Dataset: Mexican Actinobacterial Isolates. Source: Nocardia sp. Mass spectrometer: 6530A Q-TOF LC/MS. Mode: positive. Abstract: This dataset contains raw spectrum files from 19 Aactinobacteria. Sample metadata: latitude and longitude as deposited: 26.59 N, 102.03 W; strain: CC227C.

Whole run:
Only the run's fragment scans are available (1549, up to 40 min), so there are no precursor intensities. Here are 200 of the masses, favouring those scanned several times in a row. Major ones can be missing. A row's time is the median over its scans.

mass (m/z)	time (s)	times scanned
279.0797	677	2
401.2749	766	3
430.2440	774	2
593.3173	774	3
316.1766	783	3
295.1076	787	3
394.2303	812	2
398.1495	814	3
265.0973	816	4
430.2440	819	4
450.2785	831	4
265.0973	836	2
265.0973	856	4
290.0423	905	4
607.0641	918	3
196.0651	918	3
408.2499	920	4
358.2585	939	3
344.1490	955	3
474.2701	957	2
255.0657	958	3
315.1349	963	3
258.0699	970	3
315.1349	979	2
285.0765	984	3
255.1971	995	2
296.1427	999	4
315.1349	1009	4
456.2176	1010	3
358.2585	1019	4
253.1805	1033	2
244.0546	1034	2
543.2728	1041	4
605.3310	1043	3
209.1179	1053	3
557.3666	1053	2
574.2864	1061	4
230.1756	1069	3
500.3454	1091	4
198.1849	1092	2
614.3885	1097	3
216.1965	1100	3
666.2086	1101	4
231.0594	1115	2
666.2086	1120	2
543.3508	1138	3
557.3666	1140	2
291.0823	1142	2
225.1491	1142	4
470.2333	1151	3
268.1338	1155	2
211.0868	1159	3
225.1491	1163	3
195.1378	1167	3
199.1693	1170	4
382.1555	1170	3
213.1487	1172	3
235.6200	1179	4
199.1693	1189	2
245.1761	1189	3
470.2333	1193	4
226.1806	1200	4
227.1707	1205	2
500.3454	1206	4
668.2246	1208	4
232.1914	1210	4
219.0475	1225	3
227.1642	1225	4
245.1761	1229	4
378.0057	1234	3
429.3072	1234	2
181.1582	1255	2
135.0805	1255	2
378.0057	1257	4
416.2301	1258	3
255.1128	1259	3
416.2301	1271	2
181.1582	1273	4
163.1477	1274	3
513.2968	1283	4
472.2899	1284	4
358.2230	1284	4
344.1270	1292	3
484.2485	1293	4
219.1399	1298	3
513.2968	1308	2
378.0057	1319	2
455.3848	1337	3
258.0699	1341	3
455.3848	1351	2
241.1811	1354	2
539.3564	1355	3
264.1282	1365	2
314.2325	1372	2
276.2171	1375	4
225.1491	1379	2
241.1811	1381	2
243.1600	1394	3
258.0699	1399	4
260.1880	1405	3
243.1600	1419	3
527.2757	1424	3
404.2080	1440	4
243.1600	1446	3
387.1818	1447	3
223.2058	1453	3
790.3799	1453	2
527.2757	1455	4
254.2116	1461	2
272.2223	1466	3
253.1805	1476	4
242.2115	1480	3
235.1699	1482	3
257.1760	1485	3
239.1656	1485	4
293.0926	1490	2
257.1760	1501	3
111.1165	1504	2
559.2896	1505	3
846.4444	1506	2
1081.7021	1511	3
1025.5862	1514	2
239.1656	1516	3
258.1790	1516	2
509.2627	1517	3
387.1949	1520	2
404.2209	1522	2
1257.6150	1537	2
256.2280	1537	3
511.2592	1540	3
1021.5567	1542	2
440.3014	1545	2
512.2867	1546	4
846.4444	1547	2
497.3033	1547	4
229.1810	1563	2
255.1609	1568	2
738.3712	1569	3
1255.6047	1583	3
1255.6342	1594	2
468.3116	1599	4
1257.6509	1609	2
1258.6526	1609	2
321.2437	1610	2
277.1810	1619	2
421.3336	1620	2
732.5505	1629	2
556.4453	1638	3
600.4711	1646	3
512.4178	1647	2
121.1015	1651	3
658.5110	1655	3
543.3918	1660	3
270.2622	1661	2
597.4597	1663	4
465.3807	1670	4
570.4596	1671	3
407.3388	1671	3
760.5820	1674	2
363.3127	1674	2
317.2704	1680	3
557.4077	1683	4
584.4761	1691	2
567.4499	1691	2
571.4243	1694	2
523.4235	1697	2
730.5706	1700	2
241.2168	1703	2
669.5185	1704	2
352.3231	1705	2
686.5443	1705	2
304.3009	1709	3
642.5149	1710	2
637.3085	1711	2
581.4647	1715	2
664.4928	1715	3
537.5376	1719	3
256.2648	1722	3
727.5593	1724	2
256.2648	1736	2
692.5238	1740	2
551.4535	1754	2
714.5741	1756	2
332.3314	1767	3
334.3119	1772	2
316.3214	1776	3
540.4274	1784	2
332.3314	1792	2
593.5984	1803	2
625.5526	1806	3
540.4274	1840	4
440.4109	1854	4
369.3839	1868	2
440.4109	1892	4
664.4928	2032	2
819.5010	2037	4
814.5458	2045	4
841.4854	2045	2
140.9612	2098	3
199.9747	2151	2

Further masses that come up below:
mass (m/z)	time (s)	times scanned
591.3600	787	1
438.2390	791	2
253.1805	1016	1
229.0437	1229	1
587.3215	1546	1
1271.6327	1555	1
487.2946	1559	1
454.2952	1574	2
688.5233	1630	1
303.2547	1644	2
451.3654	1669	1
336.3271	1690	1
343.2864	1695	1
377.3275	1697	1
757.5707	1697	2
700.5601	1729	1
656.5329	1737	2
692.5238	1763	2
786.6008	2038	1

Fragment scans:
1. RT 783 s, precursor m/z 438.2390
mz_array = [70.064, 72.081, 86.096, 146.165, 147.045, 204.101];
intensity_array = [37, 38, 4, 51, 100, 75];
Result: Tentatively Dicoumaroyl Spermidine, O=C(C=Cc1ccc(O)cc1)NCCCCNCCCNC(=O)C=Cc1ccc(O)cc1 or a related isomer (C25H31N3O4, [M+H]+).
Possible structures for C25H31N3O4 [M+H]+ (probability):
Dicoumaroyl Spermidine, O=C(C=Cc1ccc(O)cc1)NCCCCNCCCNC(=O)C=Cc1ccc(O)cc1: 0.48
O=C1CC(c2ccc(O)cc2)NCCCN(C(=O)C=Cc2ccc(O)cc2)CCCCN1: 0.09
O=C1CC(c2ccc(O)cc2)NCCCCN(C(=O)C=Cc2ccc(O)cc2)CCCN1 (in silico): 0.03
none of these: 0.40

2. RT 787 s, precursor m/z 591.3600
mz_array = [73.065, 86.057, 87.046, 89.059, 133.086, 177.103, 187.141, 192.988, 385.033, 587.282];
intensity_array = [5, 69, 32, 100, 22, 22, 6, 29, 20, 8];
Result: Likely HO-PEG13-OH, OCCOCCOCCOCCOCCOCCOCCOCCOCCOCCOCCOCCOCCO (C26H54O14, [M+H]+).

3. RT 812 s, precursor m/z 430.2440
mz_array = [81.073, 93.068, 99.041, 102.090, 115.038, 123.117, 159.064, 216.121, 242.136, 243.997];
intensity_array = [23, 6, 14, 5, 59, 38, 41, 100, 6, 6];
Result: Likely COC(=O)CCC(=O)OCCN1C(C)(C)CC(OC(=O)CCC(=O)OC)CC1(C)C (C21H35NO8, [M+H]+). Class: Carboxylic acids and derivatives.
Possible structures for C21H35NO8 [M+H]+ (probability):
COC(=O)CCC(=O)OCCN1C(C)(C)CC(OC(=O)CCC(=O)OC)CC1(C)C: 0.76
none of these: 0.24

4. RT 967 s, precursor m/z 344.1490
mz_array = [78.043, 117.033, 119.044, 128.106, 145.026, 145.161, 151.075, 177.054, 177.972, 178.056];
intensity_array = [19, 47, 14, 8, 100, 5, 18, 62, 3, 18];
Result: [M+H]+ of C19H21NO5. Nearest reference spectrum n-feruloyl-3-methoxytyramine, COc1cc(C=CC(O)=NCCc2ccc(O)c(OC)c2)ccc1O; the fit is partial, so an isomer is as likely. Belongs to Phenylpropanoids and polyketides / Cinnamic acids and derivatives.

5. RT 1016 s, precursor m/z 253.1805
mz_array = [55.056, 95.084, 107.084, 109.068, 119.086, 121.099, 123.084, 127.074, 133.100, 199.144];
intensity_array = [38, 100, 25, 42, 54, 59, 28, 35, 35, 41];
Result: Tentatively 7-methylidene-10-oxo-4-propan-2-ylundec-5-enoic acid, C=C(C=CC(CCC(=O)O)C(C)C)CCC(C)=O or a related isomer (C15H24O3, [M+H]+). Some main peaks are unassigned, so the spectrum may be mixed.

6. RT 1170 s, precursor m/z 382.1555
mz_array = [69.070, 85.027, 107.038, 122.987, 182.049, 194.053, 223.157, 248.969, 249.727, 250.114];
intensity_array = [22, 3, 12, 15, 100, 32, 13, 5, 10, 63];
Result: Likely CSc1nc(NCC=C(C)C)c2ncn(C3OC(CO)C(O)C3O)c2n1 (C16H23N5O4S, [M+H]+). Class: Purine nucleosides.
Possible structures for C16H23N5O4S [M+H]+ (probability):
CSc1nc(NCC=C(C)C)c2ncn(C3OC(CO)C(O)C3O)c2n1: 0.76
none of these: 0.24

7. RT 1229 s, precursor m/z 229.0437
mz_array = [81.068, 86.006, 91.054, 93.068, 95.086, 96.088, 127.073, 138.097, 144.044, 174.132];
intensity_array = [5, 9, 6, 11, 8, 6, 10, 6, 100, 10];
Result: Likely Indothiazinone, O=C(c1nccs1)c1c[nH]c2ccccc12 (C12H8N2OS, [M+H]+).
Possible structures for C12H8N2OS [M+H]+ (probability):
Indothiazinone, O=C(c1nccs1)c1c[nH]c2ccccc12: 0.70
none of these: 0.30

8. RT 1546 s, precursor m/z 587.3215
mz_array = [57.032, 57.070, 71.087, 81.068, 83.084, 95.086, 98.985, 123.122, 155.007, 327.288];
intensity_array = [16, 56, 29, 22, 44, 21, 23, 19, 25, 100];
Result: Likely the lipid LPI 17:0 (C26H51O12P, [M+H]+).

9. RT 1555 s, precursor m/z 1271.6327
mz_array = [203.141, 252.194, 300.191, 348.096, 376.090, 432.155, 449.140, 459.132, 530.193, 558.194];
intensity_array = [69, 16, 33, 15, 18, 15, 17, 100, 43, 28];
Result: Tentatively Actinomycin X0(beta), Cc1c2oc3c(C)ccc(C(=O)NC4C(=O)NC(C(C)C)C(=O)N5CCCC5C(=O)N(C)CC(=O)N(C)C(C(C)C)C(=O)OC4C)c3nc-2c(C(=O)NC2C(=O)NC(C(C)C)C(=O)N3CC(O)CC3C(=O)N(C)CC(=O)N(C)C(C(C)C)C(=O)OC2C)c(N)c1=O or a related isomer (C62H86N12O17, [M+H]+). Class: Peptidomimetics.
Possible structures for C62H86N12O17 [M+H]+ (probability):
Actinomycin X0(beta), Cc1c2oc3c(C)ccc(C(=O)NC4C(=O)NC(C(C)C)C(=O)N5CCCC5C(=O)N(C)CC(=O)N(C)C(C(C)C)C(=O)OC4C)c3nc-2c(C(=O)NC2C(=O)NC(C(C)C)C(=O)N3CC(O)CC3C(=O)N(C)CC(=O)N(C)C(C(C)C)C(=O)OC2C)c(N)c1=O: 0.21
Cc1c2oc3c(C)c(O)c(N)c(C(=O)NC4C(=O)NC(C(C)C)C(=O)N5CCCC5C(=O)N(C)CC(=O)N(C)C(C(C)C)C(=O)OC4C)c3nc-2c(C(=O)NC2C(=O)NC(C(C)C)C(=O)N3CCCC3C(=O)N(C)CC(=O)N(C)C(C(C)C)C(=O)OC2C)cc1=O: 0.12
Cc1c2oc3c(C)ccc(C(=O)NC4C(=O)NC(C(C)C)C(=O)N5CC(O)CC5C(=O)N(C)CC(=O)N(C)C(C(C)C)C(=O)OC4C)c3nc-2c(C(=O)NC2C(=O)NC(C(C)C)C(=O)N3CCCC3C(=O)N(C)CC(=O)N(C)C(C(C)C)C(=O)OC2C)c(N)c1=O: 0.07
none of these: 0.60

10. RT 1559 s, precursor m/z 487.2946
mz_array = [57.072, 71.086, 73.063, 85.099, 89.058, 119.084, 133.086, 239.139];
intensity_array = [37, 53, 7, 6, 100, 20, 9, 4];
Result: Tentatively C12-alkyl-5-ethoxy-sulfate, CCCCCCCCCCCCOCCOCCOCCOCCOCCOS(=O)(=O)O or a related isomer (C22H46O9S, [M+H]+). Class: Organic sulfuric acids and derivatives.

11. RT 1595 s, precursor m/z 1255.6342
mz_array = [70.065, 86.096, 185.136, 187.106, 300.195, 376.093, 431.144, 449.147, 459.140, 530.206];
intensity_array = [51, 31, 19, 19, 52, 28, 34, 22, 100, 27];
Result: Tentatively Actinomycin D, Cc1c2oc3c(C)ccc(C(=O)NC4C(=O)NC(C(C)C)C(=O)N5CCCC5C(=O)N(C)CC(=O)N(C)C(C(C)C)C(=O)OC4C)c3nc-2c(C(=O)NC2C(=O)NC(C(C)C)C(=O)N3CCCC3C(=O)N(C)CC(=O)N(C)C(C(C)C)C(=O)OC2C)c(N)c1=O or a related isomer (C62H86N12O16, [M+H]+). Class: Peptidomimetics.

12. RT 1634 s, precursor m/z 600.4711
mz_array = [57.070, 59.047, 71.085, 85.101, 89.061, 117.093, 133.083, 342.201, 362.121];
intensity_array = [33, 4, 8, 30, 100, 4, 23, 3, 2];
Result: Level 2: Polidocanol | C30H62O10 | [M+NH4]+ | C(COCCOCCCCCCCCCCCC)OCCOCCOCCOCCOCCOCCOCCO The spectrum does not place double bonds or branches. (Organic oxygen compounds > Organooxygen compounds)

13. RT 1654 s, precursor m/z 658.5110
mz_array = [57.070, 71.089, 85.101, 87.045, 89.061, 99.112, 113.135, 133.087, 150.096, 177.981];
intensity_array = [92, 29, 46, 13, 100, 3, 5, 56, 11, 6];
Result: Tentatively C13-Alcohol-10-ethoxylate, CCCCCCCCCCCCCOCCOCCOCCOCCOCCOCCOCCOCCOCCOCCO or a related isomer (C33H68O11, [M+NH4]+). Class: Organooxygen compounds.
Possible structures for C33H68O11 [M+NH4]+ (probability):
C13-Alcohol-10-ethoxylate, CCCCCCCCCCCCCOCCOCCOCCOCCOCCOCCOCCOCCOCCOCCO: 0.38
CC(C)CCCCCCCCCCOCCOCCOCCOCCOCCOCCOCCOCCOCCOCCO: 0.04
none of these: 0.58

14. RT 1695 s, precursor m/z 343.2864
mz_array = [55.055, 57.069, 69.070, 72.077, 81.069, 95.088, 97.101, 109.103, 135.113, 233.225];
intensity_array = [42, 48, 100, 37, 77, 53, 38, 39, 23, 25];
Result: A weak lead: MG 17:1, C20H38O4, [M+H]+.

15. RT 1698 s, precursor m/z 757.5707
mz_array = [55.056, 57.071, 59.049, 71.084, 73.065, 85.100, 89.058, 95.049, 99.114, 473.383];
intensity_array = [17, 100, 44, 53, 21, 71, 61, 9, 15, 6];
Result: Tentatively CCCCCCCCCCCCCCCOCCOCCOCCOCCOCCOCCOCCOCCOCCOCCOCCOCCO or a related isomer (C39H80O13, [M+H]+).

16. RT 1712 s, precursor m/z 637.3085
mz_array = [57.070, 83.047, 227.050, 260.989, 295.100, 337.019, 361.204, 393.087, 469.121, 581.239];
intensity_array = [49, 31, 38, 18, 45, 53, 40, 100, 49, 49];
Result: Tentatively Neomycin, NCC1OC(OC2C(CO)OC(OC3C(O)C(N)CC(N)C3OC3OC(CN)C(O)C(O)C3N)C2O)C(N)C(O)C1O or a related isomer (C23H46N6O13, [M+Na]+). A better scan would help confirm this.
Possible structures for C23H46N6O13 [M+Na]+ (probability):
Neomycin, NCC1OC(OC2C(CO)OC(OC3C(O)C(N)CC(N)C3OC3OC(CN)C(O)C(O)C3N)C2O)C(N)C(O)C1O: 0.33
none of these: 0.67

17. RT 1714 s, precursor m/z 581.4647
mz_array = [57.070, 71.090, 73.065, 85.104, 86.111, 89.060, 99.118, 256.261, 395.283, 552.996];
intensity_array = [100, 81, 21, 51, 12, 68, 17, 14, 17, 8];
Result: [M+H]+ of C31H64O9; probably CCCCCCCCCCCCCCCOCCOCCOCCOCCOCCOCCOCCOCCO or a near isomer.

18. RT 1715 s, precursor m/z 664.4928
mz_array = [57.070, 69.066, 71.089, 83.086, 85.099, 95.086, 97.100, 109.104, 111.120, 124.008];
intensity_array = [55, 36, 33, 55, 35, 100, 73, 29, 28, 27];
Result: [M+H]+ of PE 30:0, C35H70NO8P.

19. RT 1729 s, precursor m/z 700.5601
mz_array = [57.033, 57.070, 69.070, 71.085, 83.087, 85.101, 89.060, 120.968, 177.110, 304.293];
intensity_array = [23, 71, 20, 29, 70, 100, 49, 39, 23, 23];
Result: [M+NH4]+ of C36H74O11; probably CCCCCCCCCCCCCCCCOCCOCCOCCOCCOCCOCCOCCOCCOCCOCCO or a near isomer.

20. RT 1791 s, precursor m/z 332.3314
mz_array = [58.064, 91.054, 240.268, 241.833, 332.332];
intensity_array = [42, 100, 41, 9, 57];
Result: Tentatively Benzyl-dimethyl-tetradecylammonium, CCCCCCCCCCCCCC[N+](C)(C)Cc1ccccc1 or a related isomer (C23H42N, [M]+). Class: Benzene and substituted derivatives.

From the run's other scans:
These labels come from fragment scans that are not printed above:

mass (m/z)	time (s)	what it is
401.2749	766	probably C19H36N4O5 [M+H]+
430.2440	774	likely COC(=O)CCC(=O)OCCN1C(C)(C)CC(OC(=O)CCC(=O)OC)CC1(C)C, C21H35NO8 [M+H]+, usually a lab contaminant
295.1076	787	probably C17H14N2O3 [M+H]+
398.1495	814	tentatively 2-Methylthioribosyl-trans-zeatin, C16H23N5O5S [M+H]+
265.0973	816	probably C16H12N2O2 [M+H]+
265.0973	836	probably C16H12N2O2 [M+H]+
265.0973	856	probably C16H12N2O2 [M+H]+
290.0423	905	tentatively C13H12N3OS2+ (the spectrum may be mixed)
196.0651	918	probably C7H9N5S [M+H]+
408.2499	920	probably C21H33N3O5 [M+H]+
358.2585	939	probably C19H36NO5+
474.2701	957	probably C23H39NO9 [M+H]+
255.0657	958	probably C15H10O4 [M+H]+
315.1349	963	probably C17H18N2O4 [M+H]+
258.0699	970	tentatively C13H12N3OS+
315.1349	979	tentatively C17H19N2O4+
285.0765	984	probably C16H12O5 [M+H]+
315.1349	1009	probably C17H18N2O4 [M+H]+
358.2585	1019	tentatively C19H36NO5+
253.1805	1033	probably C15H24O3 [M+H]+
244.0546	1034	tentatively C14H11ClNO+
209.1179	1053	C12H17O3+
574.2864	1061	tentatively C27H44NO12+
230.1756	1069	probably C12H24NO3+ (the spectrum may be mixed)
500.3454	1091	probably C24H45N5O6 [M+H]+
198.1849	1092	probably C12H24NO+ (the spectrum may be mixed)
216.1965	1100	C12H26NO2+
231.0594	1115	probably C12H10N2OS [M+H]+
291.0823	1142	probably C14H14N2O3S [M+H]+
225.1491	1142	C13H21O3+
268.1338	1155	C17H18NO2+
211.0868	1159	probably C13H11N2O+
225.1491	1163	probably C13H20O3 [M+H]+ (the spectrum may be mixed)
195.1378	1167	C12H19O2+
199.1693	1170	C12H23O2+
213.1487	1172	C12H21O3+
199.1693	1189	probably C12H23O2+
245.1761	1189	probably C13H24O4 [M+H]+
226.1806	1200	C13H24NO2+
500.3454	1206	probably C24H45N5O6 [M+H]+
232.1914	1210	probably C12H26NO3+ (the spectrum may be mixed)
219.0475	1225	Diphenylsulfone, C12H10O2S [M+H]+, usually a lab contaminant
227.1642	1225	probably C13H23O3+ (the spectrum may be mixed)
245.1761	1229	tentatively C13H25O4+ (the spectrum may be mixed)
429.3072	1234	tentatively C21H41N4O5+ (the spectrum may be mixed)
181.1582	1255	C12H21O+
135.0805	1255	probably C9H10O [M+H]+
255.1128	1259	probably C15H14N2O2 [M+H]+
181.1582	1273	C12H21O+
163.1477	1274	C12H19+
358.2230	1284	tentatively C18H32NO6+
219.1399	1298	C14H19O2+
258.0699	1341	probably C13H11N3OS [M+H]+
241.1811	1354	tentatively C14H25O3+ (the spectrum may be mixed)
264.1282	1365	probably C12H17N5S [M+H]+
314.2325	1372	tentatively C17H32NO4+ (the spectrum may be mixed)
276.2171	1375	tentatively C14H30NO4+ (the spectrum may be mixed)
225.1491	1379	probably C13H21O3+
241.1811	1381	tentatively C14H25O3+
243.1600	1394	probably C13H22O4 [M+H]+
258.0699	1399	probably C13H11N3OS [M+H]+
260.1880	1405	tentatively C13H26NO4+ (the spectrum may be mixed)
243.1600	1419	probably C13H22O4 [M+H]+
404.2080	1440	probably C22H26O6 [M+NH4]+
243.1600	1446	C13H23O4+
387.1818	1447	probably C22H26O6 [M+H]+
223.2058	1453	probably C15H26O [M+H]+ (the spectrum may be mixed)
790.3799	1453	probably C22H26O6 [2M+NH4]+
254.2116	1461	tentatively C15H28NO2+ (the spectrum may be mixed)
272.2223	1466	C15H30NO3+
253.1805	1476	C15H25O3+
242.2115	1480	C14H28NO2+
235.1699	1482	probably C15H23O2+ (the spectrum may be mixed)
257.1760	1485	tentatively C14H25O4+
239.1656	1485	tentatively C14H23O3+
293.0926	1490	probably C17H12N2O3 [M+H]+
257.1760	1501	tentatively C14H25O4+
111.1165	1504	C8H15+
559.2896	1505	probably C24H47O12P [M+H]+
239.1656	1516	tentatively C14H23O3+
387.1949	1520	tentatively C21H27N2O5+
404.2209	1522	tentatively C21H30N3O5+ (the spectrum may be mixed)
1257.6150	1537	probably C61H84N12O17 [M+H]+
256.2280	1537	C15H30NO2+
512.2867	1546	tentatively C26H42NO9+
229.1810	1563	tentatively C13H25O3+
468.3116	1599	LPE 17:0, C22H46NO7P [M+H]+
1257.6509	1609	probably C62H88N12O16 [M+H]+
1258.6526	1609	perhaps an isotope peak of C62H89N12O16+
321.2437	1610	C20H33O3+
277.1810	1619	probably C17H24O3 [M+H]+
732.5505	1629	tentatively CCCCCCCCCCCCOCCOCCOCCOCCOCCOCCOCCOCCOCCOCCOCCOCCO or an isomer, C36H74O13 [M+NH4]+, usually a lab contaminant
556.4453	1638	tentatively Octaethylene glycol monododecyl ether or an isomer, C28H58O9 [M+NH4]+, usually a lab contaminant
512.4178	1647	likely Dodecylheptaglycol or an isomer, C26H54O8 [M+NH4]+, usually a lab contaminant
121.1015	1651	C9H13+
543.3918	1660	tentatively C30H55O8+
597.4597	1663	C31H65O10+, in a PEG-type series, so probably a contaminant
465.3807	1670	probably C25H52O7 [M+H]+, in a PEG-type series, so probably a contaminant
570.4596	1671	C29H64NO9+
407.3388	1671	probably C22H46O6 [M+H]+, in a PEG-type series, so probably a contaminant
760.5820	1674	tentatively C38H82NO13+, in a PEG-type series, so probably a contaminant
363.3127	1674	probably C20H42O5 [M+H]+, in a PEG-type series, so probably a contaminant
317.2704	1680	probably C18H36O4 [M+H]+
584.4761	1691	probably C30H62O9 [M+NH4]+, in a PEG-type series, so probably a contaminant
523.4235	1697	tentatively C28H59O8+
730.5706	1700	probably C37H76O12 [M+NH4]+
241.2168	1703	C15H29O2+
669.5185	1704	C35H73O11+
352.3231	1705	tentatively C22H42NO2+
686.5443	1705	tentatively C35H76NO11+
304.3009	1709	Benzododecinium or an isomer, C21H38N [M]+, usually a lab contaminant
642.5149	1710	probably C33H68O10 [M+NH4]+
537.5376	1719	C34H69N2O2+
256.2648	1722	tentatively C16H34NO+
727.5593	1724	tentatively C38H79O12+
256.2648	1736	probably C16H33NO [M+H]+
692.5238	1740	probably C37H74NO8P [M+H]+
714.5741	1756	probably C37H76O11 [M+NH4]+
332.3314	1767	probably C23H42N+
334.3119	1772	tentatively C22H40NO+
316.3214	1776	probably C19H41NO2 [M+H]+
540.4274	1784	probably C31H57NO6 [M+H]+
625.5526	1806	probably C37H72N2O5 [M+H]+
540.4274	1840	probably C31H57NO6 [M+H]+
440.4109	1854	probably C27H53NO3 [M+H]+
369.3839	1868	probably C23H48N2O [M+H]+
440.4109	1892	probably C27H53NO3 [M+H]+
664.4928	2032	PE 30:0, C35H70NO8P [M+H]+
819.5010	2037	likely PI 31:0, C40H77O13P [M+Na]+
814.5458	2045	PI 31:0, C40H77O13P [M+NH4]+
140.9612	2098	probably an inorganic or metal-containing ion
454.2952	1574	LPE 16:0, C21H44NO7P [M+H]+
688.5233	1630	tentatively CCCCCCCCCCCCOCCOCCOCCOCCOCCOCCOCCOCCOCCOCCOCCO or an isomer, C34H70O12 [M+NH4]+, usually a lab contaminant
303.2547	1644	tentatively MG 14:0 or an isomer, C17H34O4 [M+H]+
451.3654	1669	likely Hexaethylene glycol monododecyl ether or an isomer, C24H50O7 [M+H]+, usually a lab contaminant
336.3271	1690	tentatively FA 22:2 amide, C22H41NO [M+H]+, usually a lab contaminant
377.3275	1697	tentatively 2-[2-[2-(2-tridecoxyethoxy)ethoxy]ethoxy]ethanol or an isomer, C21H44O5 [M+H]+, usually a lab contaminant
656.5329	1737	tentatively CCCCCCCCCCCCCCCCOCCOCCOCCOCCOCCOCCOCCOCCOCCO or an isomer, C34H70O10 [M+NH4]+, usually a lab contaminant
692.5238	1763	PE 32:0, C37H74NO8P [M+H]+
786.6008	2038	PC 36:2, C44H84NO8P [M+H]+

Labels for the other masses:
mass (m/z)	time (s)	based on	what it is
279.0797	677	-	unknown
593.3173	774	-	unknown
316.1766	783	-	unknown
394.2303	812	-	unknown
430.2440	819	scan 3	likely COC(=O)CCC(=O)OCCN1C(C)(C)CC(OC(=O)CCC(=O)OC)CC1(C)C, C21H35NO8 [M+H]+, usually a lab contaminant
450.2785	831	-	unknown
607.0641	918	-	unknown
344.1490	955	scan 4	tentatively n-feruloyl-3-methoxytyramine or an isomer, C19H21NO5 [M+H]+
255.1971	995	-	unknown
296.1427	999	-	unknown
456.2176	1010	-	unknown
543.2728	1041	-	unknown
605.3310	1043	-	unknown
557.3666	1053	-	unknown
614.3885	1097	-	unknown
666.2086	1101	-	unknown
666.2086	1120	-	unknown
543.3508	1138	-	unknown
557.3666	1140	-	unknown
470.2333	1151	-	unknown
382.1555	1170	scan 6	likely CSc1nc(NCC=C(C)C)c2ncn(C3OC(CO)C(O)C3O)c2n1, C16H23N5O4S [M+H]+
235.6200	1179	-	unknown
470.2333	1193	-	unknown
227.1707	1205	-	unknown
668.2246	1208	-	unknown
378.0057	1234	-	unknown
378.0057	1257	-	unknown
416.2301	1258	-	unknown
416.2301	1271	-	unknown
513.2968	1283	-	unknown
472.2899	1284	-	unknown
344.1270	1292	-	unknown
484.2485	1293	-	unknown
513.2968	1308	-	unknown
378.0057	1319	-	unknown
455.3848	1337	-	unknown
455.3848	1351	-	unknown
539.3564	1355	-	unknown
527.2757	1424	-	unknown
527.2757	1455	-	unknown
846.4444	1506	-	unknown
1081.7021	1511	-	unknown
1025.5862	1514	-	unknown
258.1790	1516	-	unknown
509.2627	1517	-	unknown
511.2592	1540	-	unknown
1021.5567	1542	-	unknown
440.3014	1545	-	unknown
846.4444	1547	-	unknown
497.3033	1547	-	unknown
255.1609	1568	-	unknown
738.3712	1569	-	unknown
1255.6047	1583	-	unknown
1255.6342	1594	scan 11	tentatively Actinomycin D or an isomer, C62H86N12O16 [M+H]+
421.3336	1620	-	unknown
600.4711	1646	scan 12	putatively Polidocanol or an isomer, C30H62O10 [M+NH4]+, usually a lab contaminant
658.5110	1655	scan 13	tentatively C13-Alcohol-10-ethoxylate or an isomer, C33H68O11 [M+NH4]+, usually a lab contaminant
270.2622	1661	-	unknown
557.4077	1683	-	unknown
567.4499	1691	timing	probably [M+H]+ of the molecule that gives 584.4761 (C30H62O9), in a PEG-type series, so probably a contaminant
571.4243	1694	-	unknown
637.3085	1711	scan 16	tentatively Neomycin or an isomer, C23H46N6O13 [M+Na]+
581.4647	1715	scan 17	likely CCCCCCCCCCCCCCCOCCOCCOCCOCCOCCOCCOCCOCCO or an isomer, C31H64O9 [M+H]+, usually a lab contaminant
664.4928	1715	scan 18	PE 30:0, C35H70NO8P [M+H]+
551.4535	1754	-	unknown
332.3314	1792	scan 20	tentatively Benzyl-dimethyl-tetradecylammonium or an isomer, C23H42N [M]+, usually a lab contaminant
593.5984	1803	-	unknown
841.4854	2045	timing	probably [M+2Na-H]+ of the molecule that gives 814.5458 (PI 31:0)
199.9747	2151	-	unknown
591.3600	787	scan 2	likely HO-PEG13-OH, C26H54O14 [M+H]+, usually a lab contaminant
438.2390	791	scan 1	tentatively Dicoumaroyl Spermidine or an isomer, C25H31N3O4 [M+H]+
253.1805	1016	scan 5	tentatively 7-methylidene-10-oxo-4-propan-2-ylundec-5-enoic acid or an isomer, C15H24O3 [M+H]+ (the spectrum may be mixed)
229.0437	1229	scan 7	likely Indothiazinone, C12H8N2OS [M+H]+
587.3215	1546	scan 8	likely LPI 17:0, C26H51O12P [M+H]+
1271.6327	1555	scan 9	tentatively Actinomycin X0(beta) or an isomer, C62H86N12O17 [M+H]+
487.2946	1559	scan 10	tentatively C12-alkyl-5-ethoxy-sulfate or an isomer, C22H46O9S [M+H]+, usually a lab contaminant
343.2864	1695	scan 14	tentatively MG 17:1, C20H38O4 [M+H]+
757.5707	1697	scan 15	tentatively CCCCCCCCCCCCCCCOCCOCCOCCOCCOCCOCCOCCOCCOCCOCCOCCOCCO or an isomer, C39H80O13 [M+H]+, usually a lab contaminant
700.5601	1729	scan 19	likely CCCCCCCCCCCCCCCCOCCOCCOCCOCCOCCOCCOCCOCCOCCOCCO or an isomer, C36H74O11 [M+NH4]+, usually a lab contaminant

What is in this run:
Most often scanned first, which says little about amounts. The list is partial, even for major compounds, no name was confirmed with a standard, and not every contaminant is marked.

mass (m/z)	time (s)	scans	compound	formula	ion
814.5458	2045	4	PI 31:0	C40H77O13P	[M+NH4]+
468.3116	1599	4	LPE 17:0	C22H46NO7P	[M+H]+
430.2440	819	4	likely COC(=O)CCC(=O)OCCN1C(C)(C)CC(OC(=O)CCC(=O)OC)CC1(C)C, usually a lab contaminant	C21H35NO8	[M+H]+
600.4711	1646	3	putatively Polidocanol or an isomer, usually a lab contaminant	C30H62O10	[M+NH4]+
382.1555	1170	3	likely CSc1nc(NCC=C(C)C)c2ncn(C3OC(CO)C(O)C3O)c2n1	C16H23N5O4S	[M+H]+
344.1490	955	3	tentatively n-feruloyl-3-methoxytyramine or an isomer	C19H21NO5	[M+H]+
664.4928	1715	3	PE 30:0	C35H70NO8P	[M+H]+
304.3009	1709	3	Benzododecinium or an isomer, usually a lab contaminant	C21H38N	[M]+
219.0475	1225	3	Diphenylsulfone, usually a lab contaminant	C12H10O2S	[M+H]+
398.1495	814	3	tentatively 2-Methylthioribosyl-trans-zeatin	C16H23N5O5S	[M+H]+
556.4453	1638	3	tentatively Octaethylene glycol monododecyl ether or an isomer, usually a lab contaminant	C28H58O9	[M+NH4]+
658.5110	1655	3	tentatively C13-Alcohol-10-ethoxylate or an isomer, usually a lab contaminant	C33H68O11	[M+NH4]+
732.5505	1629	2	tentatively CCCCCCCCCCCCOCCOCCOCCOCCOCCOCCOCCOCCOCCOCCOCCOCCO or an isomer, usually a lab contaminant	C36H74O13	[M+NH4]+
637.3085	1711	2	tentatively Neomycin or an isomer	C23H46N6O13	[M+Na]+
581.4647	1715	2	likely CCCCCCCCCCCCCCCOCCOCCOCCOCCOCCOCCOCCOCCO or an isomer, usually a lab contaminant	C31H64O9	[M+H]+
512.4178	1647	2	likely Dodecylheptaglycol or an isomer, usually a lab contaminant	C26H54O8	[M+NH4]+
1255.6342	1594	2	tentatively Actinomycin D or an isomer	C62H86N12O16	[M+H]+
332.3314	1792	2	tentatively Benzyl-dimethyl-tetradecylammonium or an isomer, usually a lab contaminant	C23H42N	[M]+
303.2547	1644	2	tentatively MG 14:0 or an isomer	C17H34O4	[M+H]+
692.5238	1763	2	PE 32:0	C37H74NO8P	[M+H]+
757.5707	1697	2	tentatively CCCCCCCCCCCCCCCOCCOCCOCCOCCOCCOCCOCCOCCOCCOCCOCCOCCO or an isomer, usually a lab contaminant	C39H80O13	[M+H]+
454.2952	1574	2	LPE 16:0	C21H44NO7P	[M+H]+
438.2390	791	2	tentatively Dicoumaroyl Spermidine or an isomer	C25H31N3O4	[M+H]+
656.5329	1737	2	tentatively CCCCCCCCCCCCCCCCOCCOCCOCCOCCOCCOCCOCCOCCOCCO or an isomer, usually a lab contaminant	C34H70O10	[M+NH4]+
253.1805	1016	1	tentatively 7-methylidene-10-oxo-4-propan-2-ylundec-5-enoic acid or an isomer (the spectrum may be mixed)	C15H24O3	[M+H]+
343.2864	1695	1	tentatively MG 17:1	C20H38O4	[M+H]+
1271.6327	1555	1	tentatively Actinomycin X0(beta) or an isomer	C62H86N12O17	[M+H]+
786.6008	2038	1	PC 36:2	C44H84NO8P	[M+H]+
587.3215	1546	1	likely LPI 17:0	C26H51O12P	[M+H]+
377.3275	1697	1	tentatively 2-[2-[2-(2-tridecoxyethoxy)ethoxy]ethoxy]ethanol or an isomer, usually a lab contaminant	C21H44O5	[M+H]+
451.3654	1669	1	likely Hexaethylene glycol monododecyl ether or an isomer, usually a lab contaminant	C24H50O7	[M+H]+
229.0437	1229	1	likely Indothiazinone	C12H8N2OS	[M+H]+
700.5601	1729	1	likely CCCCCCCCCCCCCCCCOCCOCCOCCOCCOCCOCCOCCOCCOCCOCCO or an isomer, usually a lab contaminant	C36H74O11	[M+NH4]+
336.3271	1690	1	tentatively FA 22:2 amide, usually a lab contaminant	C22H41NO	[M+H]+
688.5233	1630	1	tentatively CCCCCCCCCCCCOCCOCCOCCOCCOCCOCCOCCOCCOCCOCCOCCO or an isomer, usually a lab contaminant	C34H70O12	[M+NH4]+
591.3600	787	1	likely HO-PEG13-OH, usually a lab contaminant	C26H54O14	[M+H]+
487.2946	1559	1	tentatively C12-alkyl-5-ethoxy-sulfate or an isomer, usually a lab contaminant	C22H46O9S	[M+H]+